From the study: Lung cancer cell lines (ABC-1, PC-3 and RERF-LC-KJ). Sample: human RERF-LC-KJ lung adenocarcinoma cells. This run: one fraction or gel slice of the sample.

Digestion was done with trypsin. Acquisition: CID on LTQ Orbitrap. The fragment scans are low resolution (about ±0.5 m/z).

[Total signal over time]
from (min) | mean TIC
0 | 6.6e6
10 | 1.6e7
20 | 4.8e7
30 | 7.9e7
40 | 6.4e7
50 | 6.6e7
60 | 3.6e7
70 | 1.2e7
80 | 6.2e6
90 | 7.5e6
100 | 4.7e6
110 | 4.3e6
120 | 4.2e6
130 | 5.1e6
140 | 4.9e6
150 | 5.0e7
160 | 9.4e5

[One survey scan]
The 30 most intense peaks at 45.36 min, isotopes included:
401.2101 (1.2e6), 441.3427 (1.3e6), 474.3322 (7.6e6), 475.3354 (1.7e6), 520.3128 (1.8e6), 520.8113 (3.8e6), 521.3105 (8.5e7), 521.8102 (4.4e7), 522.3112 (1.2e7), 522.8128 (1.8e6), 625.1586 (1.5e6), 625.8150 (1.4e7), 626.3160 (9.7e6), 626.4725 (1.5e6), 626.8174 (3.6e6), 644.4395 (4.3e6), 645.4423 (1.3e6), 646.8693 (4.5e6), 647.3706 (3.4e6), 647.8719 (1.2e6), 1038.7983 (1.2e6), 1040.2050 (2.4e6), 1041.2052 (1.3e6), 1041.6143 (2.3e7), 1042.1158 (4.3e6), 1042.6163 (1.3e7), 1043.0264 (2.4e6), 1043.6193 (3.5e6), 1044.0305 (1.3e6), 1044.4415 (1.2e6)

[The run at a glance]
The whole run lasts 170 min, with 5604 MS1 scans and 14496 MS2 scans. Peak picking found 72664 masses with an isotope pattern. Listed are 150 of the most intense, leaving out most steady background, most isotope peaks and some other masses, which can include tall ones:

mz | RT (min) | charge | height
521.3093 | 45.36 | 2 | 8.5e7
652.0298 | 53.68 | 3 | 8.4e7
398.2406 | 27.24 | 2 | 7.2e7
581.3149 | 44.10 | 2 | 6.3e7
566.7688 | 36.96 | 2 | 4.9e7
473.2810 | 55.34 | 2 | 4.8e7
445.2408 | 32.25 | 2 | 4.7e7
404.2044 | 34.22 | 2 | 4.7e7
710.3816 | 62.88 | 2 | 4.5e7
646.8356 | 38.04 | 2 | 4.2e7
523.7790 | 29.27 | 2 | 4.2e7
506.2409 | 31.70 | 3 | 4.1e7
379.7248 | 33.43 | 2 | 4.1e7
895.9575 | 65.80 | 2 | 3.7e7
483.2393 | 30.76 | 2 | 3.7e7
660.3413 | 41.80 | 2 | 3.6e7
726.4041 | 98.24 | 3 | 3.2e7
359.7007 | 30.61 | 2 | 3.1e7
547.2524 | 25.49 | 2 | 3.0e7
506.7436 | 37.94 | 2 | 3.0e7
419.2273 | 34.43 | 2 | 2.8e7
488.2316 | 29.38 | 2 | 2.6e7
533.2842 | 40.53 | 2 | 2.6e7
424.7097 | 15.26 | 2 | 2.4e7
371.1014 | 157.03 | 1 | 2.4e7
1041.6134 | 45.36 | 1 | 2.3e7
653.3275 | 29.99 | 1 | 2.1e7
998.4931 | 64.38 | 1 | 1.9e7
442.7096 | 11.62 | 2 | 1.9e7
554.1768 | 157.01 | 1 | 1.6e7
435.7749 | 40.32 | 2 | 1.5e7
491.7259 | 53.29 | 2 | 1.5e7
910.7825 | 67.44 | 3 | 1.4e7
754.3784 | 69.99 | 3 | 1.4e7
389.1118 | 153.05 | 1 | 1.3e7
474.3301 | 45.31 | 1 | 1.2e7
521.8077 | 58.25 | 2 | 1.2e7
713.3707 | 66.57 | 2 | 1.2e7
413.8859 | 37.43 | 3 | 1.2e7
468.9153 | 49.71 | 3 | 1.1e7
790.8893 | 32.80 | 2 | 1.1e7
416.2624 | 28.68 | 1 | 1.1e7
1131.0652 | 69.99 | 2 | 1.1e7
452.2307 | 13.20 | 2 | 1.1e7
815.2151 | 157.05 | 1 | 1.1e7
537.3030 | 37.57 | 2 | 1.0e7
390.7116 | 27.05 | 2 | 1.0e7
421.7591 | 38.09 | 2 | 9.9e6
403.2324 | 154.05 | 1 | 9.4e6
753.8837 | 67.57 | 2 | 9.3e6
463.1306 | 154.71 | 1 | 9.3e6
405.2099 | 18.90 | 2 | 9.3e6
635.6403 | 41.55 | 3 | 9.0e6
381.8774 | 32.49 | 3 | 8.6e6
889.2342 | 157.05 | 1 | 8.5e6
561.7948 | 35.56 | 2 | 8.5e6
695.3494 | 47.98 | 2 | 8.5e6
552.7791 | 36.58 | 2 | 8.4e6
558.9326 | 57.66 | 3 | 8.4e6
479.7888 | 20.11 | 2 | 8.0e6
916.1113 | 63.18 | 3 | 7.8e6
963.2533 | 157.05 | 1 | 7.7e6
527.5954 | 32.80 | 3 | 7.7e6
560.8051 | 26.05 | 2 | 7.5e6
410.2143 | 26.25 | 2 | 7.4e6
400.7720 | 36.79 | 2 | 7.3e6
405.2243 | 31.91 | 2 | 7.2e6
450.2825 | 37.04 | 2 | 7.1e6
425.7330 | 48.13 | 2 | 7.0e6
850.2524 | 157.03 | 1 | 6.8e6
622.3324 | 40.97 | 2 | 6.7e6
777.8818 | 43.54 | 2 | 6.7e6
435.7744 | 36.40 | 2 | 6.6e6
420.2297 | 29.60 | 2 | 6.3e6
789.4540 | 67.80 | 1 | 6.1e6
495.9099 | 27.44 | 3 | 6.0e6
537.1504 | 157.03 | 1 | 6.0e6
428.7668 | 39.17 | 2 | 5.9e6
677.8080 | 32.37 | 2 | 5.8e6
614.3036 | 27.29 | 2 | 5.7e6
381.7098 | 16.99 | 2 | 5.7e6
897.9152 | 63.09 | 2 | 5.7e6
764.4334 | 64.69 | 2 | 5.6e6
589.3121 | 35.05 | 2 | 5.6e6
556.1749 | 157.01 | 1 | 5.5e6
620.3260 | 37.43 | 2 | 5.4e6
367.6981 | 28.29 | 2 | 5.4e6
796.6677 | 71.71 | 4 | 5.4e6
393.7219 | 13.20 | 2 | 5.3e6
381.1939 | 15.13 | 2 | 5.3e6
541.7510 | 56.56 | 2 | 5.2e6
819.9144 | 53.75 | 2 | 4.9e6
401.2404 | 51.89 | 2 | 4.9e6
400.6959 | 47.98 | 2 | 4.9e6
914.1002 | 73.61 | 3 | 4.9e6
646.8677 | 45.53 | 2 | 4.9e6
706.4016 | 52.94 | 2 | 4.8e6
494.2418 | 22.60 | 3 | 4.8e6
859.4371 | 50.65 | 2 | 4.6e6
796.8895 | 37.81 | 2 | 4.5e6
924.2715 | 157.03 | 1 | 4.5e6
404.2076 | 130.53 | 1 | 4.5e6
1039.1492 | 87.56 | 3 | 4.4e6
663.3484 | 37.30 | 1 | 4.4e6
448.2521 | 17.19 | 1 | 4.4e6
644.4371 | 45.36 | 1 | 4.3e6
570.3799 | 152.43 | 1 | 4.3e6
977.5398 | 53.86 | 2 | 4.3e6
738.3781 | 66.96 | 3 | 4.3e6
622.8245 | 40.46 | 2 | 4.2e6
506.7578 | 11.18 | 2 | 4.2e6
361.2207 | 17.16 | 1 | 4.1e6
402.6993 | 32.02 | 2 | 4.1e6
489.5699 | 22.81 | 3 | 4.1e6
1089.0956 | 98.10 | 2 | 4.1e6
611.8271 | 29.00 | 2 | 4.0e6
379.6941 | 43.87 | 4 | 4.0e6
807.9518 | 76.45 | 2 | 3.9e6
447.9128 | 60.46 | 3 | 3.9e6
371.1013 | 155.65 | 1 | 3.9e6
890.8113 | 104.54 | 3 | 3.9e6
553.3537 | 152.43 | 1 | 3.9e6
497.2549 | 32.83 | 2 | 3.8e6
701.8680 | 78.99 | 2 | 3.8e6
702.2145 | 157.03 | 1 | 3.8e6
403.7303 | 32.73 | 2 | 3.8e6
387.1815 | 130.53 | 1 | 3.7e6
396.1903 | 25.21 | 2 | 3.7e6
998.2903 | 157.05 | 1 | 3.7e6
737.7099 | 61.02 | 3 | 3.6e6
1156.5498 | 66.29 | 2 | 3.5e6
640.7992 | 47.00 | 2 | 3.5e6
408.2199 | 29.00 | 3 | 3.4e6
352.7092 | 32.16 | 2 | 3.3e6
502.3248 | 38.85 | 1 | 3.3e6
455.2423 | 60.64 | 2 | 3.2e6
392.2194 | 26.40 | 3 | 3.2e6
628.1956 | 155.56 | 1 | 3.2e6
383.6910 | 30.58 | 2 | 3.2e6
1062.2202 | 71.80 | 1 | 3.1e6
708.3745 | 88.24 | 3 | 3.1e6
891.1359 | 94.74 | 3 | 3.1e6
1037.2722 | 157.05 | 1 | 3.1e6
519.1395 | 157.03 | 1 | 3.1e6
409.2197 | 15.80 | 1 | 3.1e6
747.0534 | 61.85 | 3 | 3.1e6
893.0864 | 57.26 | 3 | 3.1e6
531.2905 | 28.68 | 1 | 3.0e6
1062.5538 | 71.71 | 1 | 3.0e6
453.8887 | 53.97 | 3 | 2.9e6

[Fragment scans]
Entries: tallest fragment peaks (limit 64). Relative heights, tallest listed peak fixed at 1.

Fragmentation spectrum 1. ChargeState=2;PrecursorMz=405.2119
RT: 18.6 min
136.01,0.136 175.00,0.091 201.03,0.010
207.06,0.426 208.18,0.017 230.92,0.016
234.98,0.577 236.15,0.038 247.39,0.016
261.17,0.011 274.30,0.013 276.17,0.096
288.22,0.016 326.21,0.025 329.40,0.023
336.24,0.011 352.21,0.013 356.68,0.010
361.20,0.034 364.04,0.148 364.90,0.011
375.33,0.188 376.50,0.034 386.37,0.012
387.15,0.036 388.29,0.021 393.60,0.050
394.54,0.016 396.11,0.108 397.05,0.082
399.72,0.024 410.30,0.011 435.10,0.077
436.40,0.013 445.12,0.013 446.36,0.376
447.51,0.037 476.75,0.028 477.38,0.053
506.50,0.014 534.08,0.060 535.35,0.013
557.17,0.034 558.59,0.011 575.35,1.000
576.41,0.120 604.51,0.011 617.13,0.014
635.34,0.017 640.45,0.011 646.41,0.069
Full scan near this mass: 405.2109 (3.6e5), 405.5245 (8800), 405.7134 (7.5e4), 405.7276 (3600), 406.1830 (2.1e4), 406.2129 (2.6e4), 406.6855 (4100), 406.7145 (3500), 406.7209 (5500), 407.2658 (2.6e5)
Fragment annotation: 175.00 [y_1 +R]; 276.17 [y_2 +T]; 375.33 [y_3 +V]; 446.36 [y_4 +A]; 575.35 [y_5 +E]; 646.41 [y_6 +A]; 234.98 [b_2 +YA]; 364.04 [b_3 +E]; 435.10 [b_4 +A]; 534.08 [b_5 +V]; 557.17 [y_5-H2O]; 207.06 [a_2]; 396.11 [parent-H2O++]; 364.90 [b_3 iso1]; 376.50 [y_3 iso1]; 447.51 [y_4 iso1]; 576.41 [y_5 iso1]
Leading candidate: YAEAVTR (0.99)

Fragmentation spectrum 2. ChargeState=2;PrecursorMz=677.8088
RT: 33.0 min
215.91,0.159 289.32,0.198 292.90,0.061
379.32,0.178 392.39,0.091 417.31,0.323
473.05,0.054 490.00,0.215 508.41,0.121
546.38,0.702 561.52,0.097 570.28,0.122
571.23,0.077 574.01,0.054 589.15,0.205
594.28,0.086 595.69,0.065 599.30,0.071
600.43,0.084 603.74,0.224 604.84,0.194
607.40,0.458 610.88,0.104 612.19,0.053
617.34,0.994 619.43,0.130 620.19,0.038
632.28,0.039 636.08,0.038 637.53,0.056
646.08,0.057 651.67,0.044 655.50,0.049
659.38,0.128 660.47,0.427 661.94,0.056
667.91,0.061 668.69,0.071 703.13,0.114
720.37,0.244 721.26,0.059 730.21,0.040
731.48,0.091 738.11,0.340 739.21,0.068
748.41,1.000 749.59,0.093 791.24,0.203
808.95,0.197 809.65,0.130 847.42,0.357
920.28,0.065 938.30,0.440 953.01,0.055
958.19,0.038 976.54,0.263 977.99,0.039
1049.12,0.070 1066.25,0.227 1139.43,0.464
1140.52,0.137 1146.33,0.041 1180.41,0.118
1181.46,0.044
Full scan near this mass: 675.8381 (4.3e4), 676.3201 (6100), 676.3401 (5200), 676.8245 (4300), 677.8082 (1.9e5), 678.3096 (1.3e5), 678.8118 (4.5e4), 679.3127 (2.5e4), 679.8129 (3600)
Fragment annotation: 289.32 [y_2 +NR]; 417.31 [y_3 +Q]; 546.38 [y_4 +E]; 617.34 [y_5 +A]; 748.41 [y_6 +M]; 847.42 [y_7 +V]; 976.54 [y_8 +E]; 1139.43 [y_9 +Y]; 570.28 [y_9++]; 215.91 [b_2 +SQ]; 379.32 [b_3 +Y]; 508.41 [b_4 +E]; 607.40 [b_5 +V]; 809.65 [b_7 +MA]; 938.30 [b_8 +E]; 1066.25 [b_9 +Q]; 1180.41 [b_10 +N]; 599.30 [y_5-H2O]; 561.52 [y_9-H2O++]; 720.37 [b_6-H2O]; 749.59 [y_6 iso1]; 1140.52 [y_9 iso1]; 1181.46 [b_10 iso1]
Leading candidate: SQYEVMAEQNR (0.99)

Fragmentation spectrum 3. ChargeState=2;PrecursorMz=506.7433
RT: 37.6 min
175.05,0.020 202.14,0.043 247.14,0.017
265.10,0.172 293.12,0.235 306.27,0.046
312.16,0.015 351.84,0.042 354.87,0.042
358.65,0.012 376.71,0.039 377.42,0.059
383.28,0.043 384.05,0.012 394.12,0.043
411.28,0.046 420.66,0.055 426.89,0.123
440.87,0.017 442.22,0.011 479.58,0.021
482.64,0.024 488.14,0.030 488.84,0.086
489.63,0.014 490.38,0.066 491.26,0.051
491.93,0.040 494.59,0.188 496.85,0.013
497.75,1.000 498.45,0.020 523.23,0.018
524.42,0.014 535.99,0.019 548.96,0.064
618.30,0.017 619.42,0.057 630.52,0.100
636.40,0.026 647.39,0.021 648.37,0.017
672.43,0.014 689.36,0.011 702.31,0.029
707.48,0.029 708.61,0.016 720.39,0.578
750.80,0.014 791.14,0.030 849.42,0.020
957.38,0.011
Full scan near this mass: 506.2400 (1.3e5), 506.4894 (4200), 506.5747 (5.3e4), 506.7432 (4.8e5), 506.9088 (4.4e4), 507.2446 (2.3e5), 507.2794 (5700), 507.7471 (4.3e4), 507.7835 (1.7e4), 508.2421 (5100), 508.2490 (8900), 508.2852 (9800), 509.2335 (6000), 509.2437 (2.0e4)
Fragment annotation: 306.27 [y_2 +MR]; 377.42 [y_3 +A]; 490.38 [y_4 +L]; 619.42 [y_5 +E]; 720.39 [y_6 +T]; 849.42 [y_7 +E]; 293.12 [b_2 +YE]; 394.12 [b_3 +T]; 636.40 [b_5 +EL]; 707.48 [b_6 +A]; 702.31 [y_6-H2O]; 265.10 [a_2]; 497.75 [parent-H2O++]; 708.61 [b_6 iso1]
Leading candidate: YETELAMR (0.99)

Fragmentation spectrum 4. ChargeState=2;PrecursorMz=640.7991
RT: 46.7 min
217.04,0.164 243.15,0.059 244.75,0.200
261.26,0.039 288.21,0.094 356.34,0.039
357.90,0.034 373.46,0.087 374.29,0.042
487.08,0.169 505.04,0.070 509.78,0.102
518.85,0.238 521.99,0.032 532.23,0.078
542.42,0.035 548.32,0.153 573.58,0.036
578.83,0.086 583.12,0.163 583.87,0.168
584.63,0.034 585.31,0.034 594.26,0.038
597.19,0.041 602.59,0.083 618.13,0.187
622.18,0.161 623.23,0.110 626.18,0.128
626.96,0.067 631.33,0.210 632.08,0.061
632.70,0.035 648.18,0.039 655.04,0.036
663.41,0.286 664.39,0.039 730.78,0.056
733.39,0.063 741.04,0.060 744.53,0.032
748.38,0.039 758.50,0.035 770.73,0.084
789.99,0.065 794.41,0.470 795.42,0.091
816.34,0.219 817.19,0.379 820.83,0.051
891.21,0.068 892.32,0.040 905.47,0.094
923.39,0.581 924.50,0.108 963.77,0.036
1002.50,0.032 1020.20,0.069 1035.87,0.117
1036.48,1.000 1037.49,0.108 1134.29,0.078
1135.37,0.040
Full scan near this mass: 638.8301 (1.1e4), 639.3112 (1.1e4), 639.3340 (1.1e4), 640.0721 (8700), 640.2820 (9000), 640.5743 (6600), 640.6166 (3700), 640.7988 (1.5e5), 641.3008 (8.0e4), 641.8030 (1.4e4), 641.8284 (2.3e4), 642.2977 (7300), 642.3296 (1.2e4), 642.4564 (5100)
Fragment annotation: 261.26 [y_2 +NK]; 548.32 [y_5 +GTE]; 663.41 [y_6 +D]; 794.41 [y_7 +M]; 923.39 [y_8 +E]; 1036.48 [y_9 +I]; 518.85 [y_9++]; 487.08 [b_4]; 618.13 [b_5 +M]; 733.39 [b_6 +D]; 891.21 [b_8 +GT]; 243.15 [y_2-H2O]; 905.47 [y_8-H2O]; 509.78 [y_9-H2O++]; 1002.50 [b_9-H2O]; 217.04 [a_2]; 664.39 [y_6 iso1]; 795.42 [y_7 iso1]; 892.32 [b_8 iso1]; 924.50 [y_8 iso1]; 1037.49 [y_9 iso1]
Leading candidate: LMIEMDGTENK (0.99)

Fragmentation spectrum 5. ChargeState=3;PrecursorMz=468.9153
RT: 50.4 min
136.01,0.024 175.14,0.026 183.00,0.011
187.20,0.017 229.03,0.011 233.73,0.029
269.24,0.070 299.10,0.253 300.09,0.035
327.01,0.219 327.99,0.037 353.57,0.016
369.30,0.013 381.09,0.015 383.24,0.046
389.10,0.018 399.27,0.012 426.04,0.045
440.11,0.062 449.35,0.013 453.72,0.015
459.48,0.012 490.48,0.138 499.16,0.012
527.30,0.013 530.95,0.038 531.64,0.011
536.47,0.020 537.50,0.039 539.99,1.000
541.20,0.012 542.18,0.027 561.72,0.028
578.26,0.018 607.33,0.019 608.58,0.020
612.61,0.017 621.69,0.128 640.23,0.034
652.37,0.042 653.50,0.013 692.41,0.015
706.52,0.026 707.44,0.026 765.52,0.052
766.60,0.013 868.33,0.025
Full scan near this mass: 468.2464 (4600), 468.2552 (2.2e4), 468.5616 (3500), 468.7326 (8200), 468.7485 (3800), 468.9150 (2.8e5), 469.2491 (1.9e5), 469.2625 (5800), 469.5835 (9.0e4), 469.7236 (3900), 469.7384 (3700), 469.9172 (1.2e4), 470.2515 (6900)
Fragment annotation: 175.14 [y_1 +R]; 233.73 [y_4++ +PGH]; 269.24 [y_5++ +A]; 652.37 [y_6 +D]; 765.52 [y_7 +I]; 383.24 [y_7++]; 490.48 [y_9++ +TI]; 539.99 [y_10++ +V]; 621.69 [y_11++ +Y]; 640.23 [b_5]; 868.33 [b_7 +ID]; 530.95 [y_10-H2O++]; 299.10 [a_2]; 327.01 [b_2 or y_6++]; 653.50 [y_6 iso1]; 766.60 [y_7 iso1]
Leading candidate: YYVTIIDAPGHR (0.99)

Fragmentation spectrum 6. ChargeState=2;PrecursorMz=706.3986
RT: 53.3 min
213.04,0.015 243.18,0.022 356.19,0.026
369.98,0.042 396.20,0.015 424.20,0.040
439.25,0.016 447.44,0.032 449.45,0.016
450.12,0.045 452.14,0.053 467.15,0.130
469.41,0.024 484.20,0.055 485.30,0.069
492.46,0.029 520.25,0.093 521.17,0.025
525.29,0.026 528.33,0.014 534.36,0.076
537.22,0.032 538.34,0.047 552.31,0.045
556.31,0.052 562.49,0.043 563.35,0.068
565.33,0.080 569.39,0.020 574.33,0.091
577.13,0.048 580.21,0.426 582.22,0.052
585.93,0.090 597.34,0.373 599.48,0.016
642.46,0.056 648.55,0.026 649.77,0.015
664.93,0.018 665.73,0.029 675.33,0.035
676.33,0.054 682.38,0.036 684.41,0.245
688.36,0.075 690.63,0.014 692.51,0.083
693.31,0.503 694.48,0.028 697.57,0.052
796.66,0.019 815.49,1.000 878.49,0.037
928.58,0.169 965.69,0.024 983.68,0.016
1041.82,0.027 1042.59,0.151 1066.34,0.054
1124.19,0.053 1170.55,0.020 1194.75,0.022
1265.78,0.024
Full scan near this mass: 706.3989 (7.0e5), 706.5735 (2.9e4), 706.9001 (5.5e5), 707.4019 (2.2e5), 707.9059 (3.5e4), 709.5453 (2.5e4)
Fragment annotation: 534.36 [y_6]; 815.49 [y_9 +IPA]; 928.58 [y_10 +I]; 1042.59 [y_11 +N]; 585.93 [y_12++ +Q]; 642.46 [y_13++ +L]; 484.20 [b_5]; 597.34 [b_6 +I]; 878.49 [b_9 +IPA]; 965.69 [b_10 +S]; 1194.75 [b_13 +TGA]; 684.41 [y_8-H2O]; 467.15 [b_5-NH3]; 580.21 [b_6-NH3]; 692.51 [b_7-H2O]; 693.31 [b_7-NH3]; 569.39 [a_6]; 697.57 [parent-H2O++]; 694.48 [b_7-NH3 iso1]
Leading candidate: GALQNIIPASTGAAK (0.99)

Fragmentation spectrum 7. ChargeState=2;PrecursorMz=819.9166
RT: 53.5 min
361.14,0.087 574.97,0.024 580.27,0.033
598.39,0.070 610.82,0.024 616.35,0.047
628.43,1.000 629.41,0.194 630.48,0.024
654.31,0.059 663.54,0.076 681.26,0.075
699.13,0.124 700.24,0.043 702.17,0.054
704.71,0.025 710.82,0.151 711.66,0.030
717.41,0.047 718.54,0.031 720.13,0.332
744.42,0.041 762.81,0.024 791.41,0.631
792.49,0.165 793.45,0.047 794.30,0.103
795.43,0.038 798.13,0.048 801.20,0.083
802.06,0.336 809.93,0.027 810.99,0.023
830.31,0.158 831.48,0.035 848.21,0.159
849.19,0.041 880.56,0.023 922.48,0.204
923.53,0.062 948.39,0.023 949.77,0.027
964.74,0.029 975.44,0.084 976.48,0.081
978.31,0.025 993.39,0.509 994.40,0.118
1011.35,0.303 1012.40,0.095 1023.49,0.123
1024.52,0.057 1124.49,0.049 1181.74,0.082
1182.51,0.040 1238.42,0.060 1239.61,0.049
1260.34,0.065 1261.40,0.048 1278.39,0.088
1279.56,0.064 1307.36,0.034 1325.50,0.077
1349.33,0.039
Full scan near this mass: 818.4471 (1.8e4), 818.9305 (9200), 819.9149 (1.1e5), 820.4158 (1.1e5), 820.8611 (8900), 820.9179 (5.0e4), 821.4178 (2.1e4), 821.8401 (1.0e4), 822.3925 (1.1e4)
Fragment annotation: 361.14 [y_3 +ADR]; 628.43 [y_6 +PGI]; 791.41 [y_7 +Y]; 922.48 [y_8 +M]; 1023.49 [y_9 +T]; 1124.49 [y_10 +T]; 1181.74 [y_11 +G]; 1238.42 [y_12 +G]; 1325.50 [y_13 +S]; 663.54 [y_13++]; 720.13 [y_14++ +L]; 616.35 [b_7]; 717.41 [b_8 +T]; 848.21 [b_9 +M]; 1011.35 [b_10 +Y]; 1278.39 [b_13 +PGI]; 710.82 [y_14-H2O++]; 598.39 [b_7-H2O]; 830.31 [b_9-H2O]; 993.39 [b_10-H2O]; 629.41 [y_6 iso1]; 792.49 [y_7 iso1]; 831.48 [b_9-H2O iso1]; 849.19 [b_9 iso1]; 923.53 [y_8 iso1]; 994.40 [b_10-H2O iso1]; 1012.40 [b_10 iso1]; 1024.52 [y_9 iso1]; 1239.61 [y_12 iso1]; 1279.56 [b_13 iso1]
Leading candidate: TVLSGGTTMYPGIADR (0.99)

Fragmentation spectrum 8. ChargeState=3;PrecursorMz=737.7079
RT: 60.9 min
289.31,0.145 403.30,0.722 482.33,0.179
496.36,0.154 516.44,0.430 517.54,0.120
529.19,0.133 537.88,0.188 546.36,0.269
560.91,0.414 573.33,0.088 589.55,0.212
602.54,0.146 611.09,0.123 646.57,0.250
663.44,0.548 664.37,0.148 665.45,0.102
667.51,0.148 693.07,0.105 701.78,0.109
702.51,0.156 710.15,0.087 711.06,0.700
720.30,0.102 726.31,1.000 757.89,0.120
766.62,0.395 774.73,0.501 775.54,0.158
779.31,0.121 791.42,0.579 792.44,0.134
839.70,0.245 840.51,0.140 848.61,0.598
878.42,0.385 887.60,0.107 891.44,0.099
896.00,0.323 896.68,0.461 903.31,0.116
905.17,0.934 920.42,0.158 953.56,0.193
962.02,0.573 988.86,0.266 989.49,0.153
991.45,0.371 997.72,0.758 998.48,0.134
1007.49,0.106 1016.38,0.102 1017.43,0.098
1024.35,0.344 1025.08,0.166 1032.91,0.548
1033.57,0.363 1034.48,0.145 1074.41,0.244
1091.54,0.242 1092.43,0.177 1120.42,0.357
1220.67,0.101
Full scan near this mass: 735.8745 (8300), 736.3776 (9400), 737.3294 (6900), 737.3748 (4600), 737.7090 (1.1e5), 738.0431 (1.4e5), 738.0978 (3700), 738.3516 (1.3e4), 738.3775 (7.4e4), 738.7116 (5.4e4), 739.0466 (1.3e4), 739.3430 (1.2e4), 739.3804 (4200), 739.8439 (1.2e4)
Fragment annotation: 289.31 [y_3 +AAK]; 403.30 [y_4 +N]; 516.44 [y_5 +I]; 663.44 [y_6 +F]; 791.42 [y_7 +Q]; 920.42 [y_8 +E]; 1091.54 [y_10 +GN]; 546.36 [y_10++]; 1220.67 [y_11 +E]; 611.09 [y_11++]; 667.51 [y_12++ +L]; 779.31 [b_7]; 878.42 [b_8 +V]; 991.45 [b_9 +L]; 496.36 [b_9++]; 1120.42 [b_10 +E]; 560.91 [b_10++]; 589.55 [b_11++ +G]; 646.57 [b_12++ +N]; 711.06 [b_13++ +E]; 848.61 [b_15++ +QF]; 905.17 [b_16++ +I]; 962.02 [b_17++ +N]; 997.72 [b_18++ +A]; 1032.91 [b_19++ +A]; 701.78 [b_13-H2O++]; 774.73 [y_14++ or b_14++]; 517.54 [y_5 iso1]; 792.44 [y_7 iso1]; 1092.43 [y_10 iso1]
Leading candidate: LGEHNIDVLEGNEQFINAAK (0.99)

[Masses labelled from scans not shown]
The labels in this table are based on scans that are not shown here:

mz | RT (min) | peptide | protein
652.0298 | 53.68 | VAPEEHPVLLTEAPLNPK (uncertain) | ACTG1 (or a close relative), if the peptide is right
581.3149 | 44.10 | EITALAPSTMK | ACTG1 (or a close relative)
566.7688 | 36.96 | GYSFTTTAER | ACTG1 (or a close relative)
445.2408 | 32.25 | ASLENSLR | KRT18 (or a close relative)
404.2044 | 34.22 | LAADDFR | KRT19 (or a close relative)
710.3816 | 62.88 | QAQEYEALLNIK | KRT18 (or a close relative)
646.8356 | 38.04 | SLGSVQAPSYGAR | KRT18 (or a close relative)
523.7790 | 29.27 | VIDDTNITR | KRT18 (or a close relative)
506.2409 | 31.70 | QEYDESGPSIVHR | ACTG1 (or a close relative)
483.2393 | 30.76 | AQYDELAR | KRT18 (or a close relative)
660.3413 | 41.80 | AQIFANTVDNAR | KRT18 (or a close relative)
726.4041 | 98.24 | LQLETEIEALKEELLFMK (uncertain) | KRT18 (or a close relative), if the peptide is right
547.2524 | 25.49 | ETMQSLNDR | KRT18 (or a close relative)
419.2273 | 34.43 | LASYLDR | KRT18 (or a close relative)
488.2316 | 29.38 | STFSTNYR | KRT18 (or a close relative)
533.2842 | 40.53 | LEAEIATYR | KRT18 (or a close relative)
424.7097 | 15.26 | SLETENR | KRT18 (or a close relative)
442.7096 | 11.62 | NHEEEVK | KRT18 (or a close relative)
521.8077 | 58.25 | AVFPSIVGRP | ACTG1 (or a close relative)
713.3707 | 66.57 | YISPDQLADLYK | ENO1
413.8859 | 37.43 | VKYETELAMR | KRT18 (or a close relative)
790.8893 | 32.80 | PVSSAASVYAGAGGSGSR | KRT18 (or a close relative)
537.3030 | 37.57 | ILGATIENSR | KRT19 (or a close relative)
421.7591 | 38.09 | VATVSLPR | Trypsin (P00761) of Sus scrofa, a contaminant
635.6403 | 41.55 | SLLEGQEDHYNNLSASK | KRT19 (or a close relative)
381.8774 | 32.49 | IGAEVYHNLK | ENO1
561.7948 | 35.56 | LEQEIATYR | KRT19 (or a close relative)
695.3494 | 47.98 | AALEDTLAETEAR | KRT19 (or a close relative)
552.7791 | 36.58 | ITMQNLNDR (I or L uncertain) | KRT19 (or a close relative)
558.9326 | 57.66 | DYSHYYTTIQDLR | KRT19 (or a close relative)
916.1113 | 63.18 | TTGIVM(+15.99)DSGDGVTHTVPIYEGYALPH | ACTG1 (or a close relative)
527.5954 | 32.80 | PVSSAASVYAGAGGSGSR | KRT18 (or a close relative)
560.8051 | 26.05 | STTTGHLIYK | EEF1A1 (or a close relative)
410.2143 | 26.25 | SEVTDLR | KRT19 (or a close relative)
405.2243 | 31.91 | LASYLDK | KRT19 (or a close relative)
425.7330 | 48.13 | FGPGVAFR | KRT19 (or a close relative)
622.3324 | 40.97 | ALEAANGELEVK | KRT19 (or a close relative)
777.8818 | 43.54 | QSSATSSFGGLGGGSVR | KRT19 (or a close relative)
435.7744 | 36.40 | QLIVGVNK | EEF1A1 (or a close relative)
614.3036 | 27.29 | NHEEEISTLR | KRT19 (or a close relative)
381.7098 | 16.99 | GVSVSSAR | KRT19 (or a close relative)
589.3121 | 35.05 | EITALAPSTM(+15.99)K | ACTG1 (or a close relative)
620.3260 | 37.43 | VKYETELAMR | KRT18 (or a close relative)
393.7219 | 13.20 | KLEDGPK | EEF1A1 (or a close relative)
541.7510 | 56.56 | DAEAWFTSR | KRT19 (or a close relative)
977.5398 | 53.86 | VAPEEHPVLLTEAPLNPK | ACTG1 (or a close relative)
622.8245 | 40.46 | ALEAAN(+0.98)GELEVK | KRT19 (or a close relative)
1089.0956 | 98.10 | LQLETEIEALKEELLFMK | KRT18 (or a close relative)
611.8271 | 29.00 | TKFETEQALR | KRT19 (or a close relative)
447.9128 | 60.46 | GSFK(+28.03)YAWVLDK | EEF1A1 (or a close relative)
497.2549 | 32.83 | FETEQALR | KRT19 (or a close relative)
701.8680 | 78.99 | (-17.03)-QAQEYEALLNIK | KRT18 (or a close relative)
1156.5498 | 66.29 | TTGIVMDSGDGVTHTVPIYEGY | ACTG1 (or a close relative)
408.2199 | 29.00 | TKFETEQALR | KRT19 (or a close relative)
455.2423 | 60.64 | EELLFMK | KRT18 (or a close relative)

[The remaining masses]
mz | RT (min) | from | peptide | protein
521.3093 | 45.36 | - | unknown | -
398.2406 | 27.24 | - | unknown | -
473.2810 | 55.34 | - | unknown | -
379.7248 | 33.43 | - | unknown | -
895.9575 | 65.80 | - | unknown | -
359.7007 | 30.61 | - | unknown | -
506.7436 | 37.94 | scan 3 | YETELAMR | KRT18 (or a close relative)
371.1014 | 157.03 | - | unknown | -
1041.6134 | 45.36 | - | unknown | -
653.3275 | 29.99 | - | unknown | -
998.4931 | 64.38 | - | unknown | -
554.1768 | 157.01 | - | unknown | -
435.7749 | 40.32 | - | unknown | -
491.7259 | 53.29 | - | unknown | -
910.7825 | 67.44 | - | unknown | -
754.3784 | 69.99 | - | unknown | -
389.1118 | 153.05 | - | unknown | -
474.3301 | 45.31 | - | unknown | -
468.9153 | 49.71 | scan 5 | YYVTIIDAPGHR | EEF1A1 (or a close relative)
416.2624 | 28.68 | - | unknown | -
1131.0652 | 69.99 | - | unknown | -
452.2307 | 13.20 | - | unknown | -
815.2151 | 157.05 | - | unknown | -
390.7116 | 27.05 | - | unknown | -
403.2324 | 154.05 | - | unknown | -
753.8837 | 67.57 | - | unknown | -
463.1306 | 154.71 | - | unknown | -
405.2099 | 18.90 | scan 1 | YAEAVTR | PGK1
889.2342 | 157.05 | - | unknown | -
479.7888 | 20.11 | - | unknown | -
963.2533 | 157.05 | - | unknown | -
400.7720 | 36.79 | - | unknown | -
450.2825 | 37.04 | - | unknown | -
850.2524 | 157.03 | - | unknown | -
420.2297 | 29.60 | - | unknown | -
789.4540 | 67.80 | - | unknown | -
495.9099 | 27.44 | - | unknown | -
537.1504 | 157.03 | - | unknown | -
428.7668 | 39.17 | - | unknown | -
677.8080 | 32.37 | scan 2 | SQYEVMAEQNR | KRT19 (or a close relative)
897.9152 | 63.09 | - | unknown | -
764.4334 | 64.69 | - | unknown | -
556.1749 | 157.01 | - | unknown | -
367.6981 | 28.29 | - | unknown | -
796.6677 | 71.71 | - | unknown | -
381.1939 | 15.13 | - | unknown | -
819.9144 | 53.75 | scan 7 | TVLSGGTTMYPGIADR | ACTG1 (or a close relative)
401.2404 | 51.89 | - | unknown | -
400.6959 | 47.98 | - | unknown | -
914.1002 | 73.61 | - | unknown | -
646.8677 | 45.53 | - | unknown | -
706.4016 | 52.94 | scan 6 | GALQNIIPASTGAAK | GAPDH
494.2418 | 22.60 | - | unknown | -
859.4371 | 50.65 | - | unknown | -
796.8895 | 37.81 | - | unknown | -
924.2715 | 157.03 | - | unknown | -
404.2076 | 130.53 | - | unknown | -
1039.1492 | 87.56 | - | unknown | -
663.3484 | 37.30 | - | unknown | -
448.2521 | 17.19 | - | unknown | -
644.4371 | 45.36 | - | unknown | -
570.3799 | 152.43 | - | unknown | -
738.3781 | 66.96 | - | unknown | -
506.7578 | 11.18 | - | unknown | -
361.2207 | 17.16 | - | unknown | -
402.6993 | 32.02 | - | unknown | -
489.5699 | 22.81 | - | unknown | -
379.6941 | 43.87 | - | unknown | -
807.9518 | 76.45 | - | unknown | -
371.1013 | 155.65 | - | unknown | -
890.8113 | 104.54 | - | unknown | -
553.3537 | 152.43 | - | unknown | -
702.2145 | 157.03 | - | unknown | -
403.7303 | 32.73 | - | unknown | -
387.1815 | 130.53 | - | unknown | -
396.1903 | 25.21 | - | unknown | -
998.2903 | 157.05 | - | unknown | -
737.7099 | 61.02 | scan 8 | LGEHNIDVLEGNEQFINAAK | Trypsin (P00761) of Sus scrofa, a contaminant
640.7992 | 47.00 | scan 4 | LMIEMDGTENK | ENO1
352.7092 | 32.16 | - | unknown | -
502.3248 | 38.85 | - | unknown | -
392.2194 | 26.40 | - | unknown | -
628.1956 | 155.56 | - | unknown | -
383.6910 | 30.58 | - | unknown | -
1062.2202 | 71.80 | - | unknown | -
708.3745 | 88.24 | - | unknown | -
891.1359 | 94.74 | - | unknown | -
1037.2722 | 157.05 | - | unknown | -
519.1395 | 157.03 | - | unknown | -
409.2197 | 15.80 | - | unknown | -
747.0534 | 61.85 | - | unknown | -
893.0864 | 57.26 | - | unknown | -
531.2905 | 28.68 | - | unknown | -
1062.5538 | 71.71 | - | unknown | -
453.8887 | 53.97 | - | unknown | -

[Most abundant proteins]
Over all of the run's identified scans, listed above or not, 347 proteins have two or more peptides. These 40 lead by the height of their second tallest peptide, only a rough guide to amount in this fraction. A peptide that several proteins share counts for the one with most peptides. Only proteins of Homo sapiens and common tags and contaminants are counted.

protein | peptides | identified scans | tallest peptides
Actin, cytoplasmic 2 (ACTG1, P63261) (or a close relative) | 40 | 747 | 8.4e7 7.0e7 6.3e7
Keratin, type I cytoskeletal 18 (KRT18, P05783) | 51 | 892 | 4.7e7 4.5e7 4.2e7
Elongation factor 1-alpha 1 (EEF1A1, P68104) (or a close relative) | 22 | 178 | 1.4e7 1.4e7 1.1e7
Keratin, type I cytoskeletal 19 (KRT19, P08727) | 50 | 356 | 4.7e7 1.1e7 1.0e7
Alpha-enolase (ENO1, P06733) | 22 | 135 | 1.2e7 8.6e6 5.4e6
Trypsin (P00761, Sus scrofa), a common contaminant | 5 | 14 | 9.9e6 3.6e6 4.1e5
Glyceraldehyde-3-phosphate dehydrogenase (GAPDH, P04406) | 15 | 36 | 4.8e6 2.6e6 2.5e6
Elongation factor 1-gamma (EEF1G, P26641) | 20 | 32 | 2.8e6 2.3e6 2.2e6
Calumenin (CALU, O43852) | 18 | 29 | 2.1e6 2.0e6 1.6e6
Protein disulfide-isomerase A6 (PDIA6, Q15084) | 14 | 25 | 2.4e6 2.0e6 1.8e6
L-lactate dehydrogenase A chain (LDHA, P00338) | 14 | 19 | 2.1e6 2.0e6 1.8e6
Keratin, type II cytoskeletal 8 (KRT8, P05787) | 24 | 103 | 1.6e6 1.6e6 1.6e6
Thioredoxin domain-containing protein 5 (TXNDC5, Q8NBS9) | 15 | 19 | 1.9e6 1.5e6 1.2e6
Fructose-bisphosphate aldolase A (ALDOA, P04075) | 11 | 15 | 1.7e6 1.3e6 9.2e5
Annexin A2 (ANXA2, P07355) | 15 | 22 | 1.4e6 1.0e6 1.0e6
Proliferation-associated protein 2G4 (PA2G4, Q9UQ80) | 15 | 21 | 1.1e6 1.0e6 9.6e5
Elongation factor Tu, mitochondrial (TUFM, P49411) | 19 | 20 | 1.1e6 1.0e6 9.5e5
Medium-chain specific acyl-CoA dehydrogenase, mitochondrial (ACADM, P11310) | 14 | 15 | 1.1e6 9.9e5 8.4e5
Eukaryotic initiation factor 4A-I (EIF4A1, P60842) | 11 | 16 | 9.6e5 9.4e5 8.0e5
Tubulin alpha-1B chain (TUBA1B, P68363) (or a close relative) | 15 | 19 | 1.0e6 9.0e5 7.0e5
Obg-like ATPase 1 (OLA1, Q9NTK5) | 20 | 25 | 9.6e5 8.7e5 8.4e5
Glutamine synthetase (GLUL, P15104) | 8 | 9 | 1.9e6 8.6e5 6.9e5
Perilipin-3 (PLIN3, O60664) | 13 | 18 | 1.2e6 8.2e5 7.9e5
Small ribosomal subunit protein uS2 (RPSA, P08865) | 12 | 16 | 1.1e6 8.2e5 7.6e5
Protein NDRG1 (NDRG1, Q92597) | 5 | 9 | 1.3e6 8.2e5 2.3e5
6-phosphogluconate dehydrogenase, decarboxylating (PGD, P52209) | 11 | 13 | 8.5e5 7.7e5 7.3e5
Keratin, type II cytoskeletal 7 (KRT7, P08729) | 20 | 26 | 8.6e5 7.4e5 7.1e5
Farnesyl pyrophosphate synthase (FDPS, P14324) | 8 | 10 | 8.9e5 6.9e5 5.7e5
Phosphoglycerate kinase 1 (PGK1, P00558) | 14 | 18 | 9.3e6 6.7e5 4.5e5
Heterogeneous nuclear ribonucleoprotein F (HNRNPF, P52597) | 13 | 18 | 7.0e5 6.7e5 6.3e5
Fumarate hydratase, mitochondrial (FH, P07954) | 15 | 17 | 7.2e5 6.7e5 6.4e5
Cytochrome b-c1 complex subunit 2, mitochondrial (UQCRC2, P22695) | 15 | 22 | 6.8e5 6.6e5 6.4e5
Adenosylhomocysteinase (AHCY, P23526) | 11 | 14 | 8.3e5 6.6e5 6.4e5
eIF5-mimic protein 2 (BZW1, Q7L1Q6) | 14 | 18 | 9.2e5 6.4e5 6.1e5
Heterogeneous nuclear ribonucleoproteins C1/C2 (HNRNPC, P07910) | 16 | 18 | 5.9e5 5.2e5 4.7e5
ATP synthase F(1) complex subunit beta, mitochondrial (ATP5F1B, P06576) | 15 | 16 | 5.9e5 5.2e5 4.9e5
Hsc70-interacting protein (ST13, P50502) | 7 | 8 | 6.5e5 5.2e5 3.6e5
RNA-binding motif protein, X chromosome (RBMX, P38159) | 17 | 19 | 9.4e5 4.8e5 4.3e5
Annexin A1 (ANXA1, P04083) | 10 | 10 | 5.1e5 4.4e5 4.3e5
S-adenosylmethionine synthase isoform type-2 (MAT2A, P31153) | 7 | 7 | 5.0e5 4.3e5 2.7e5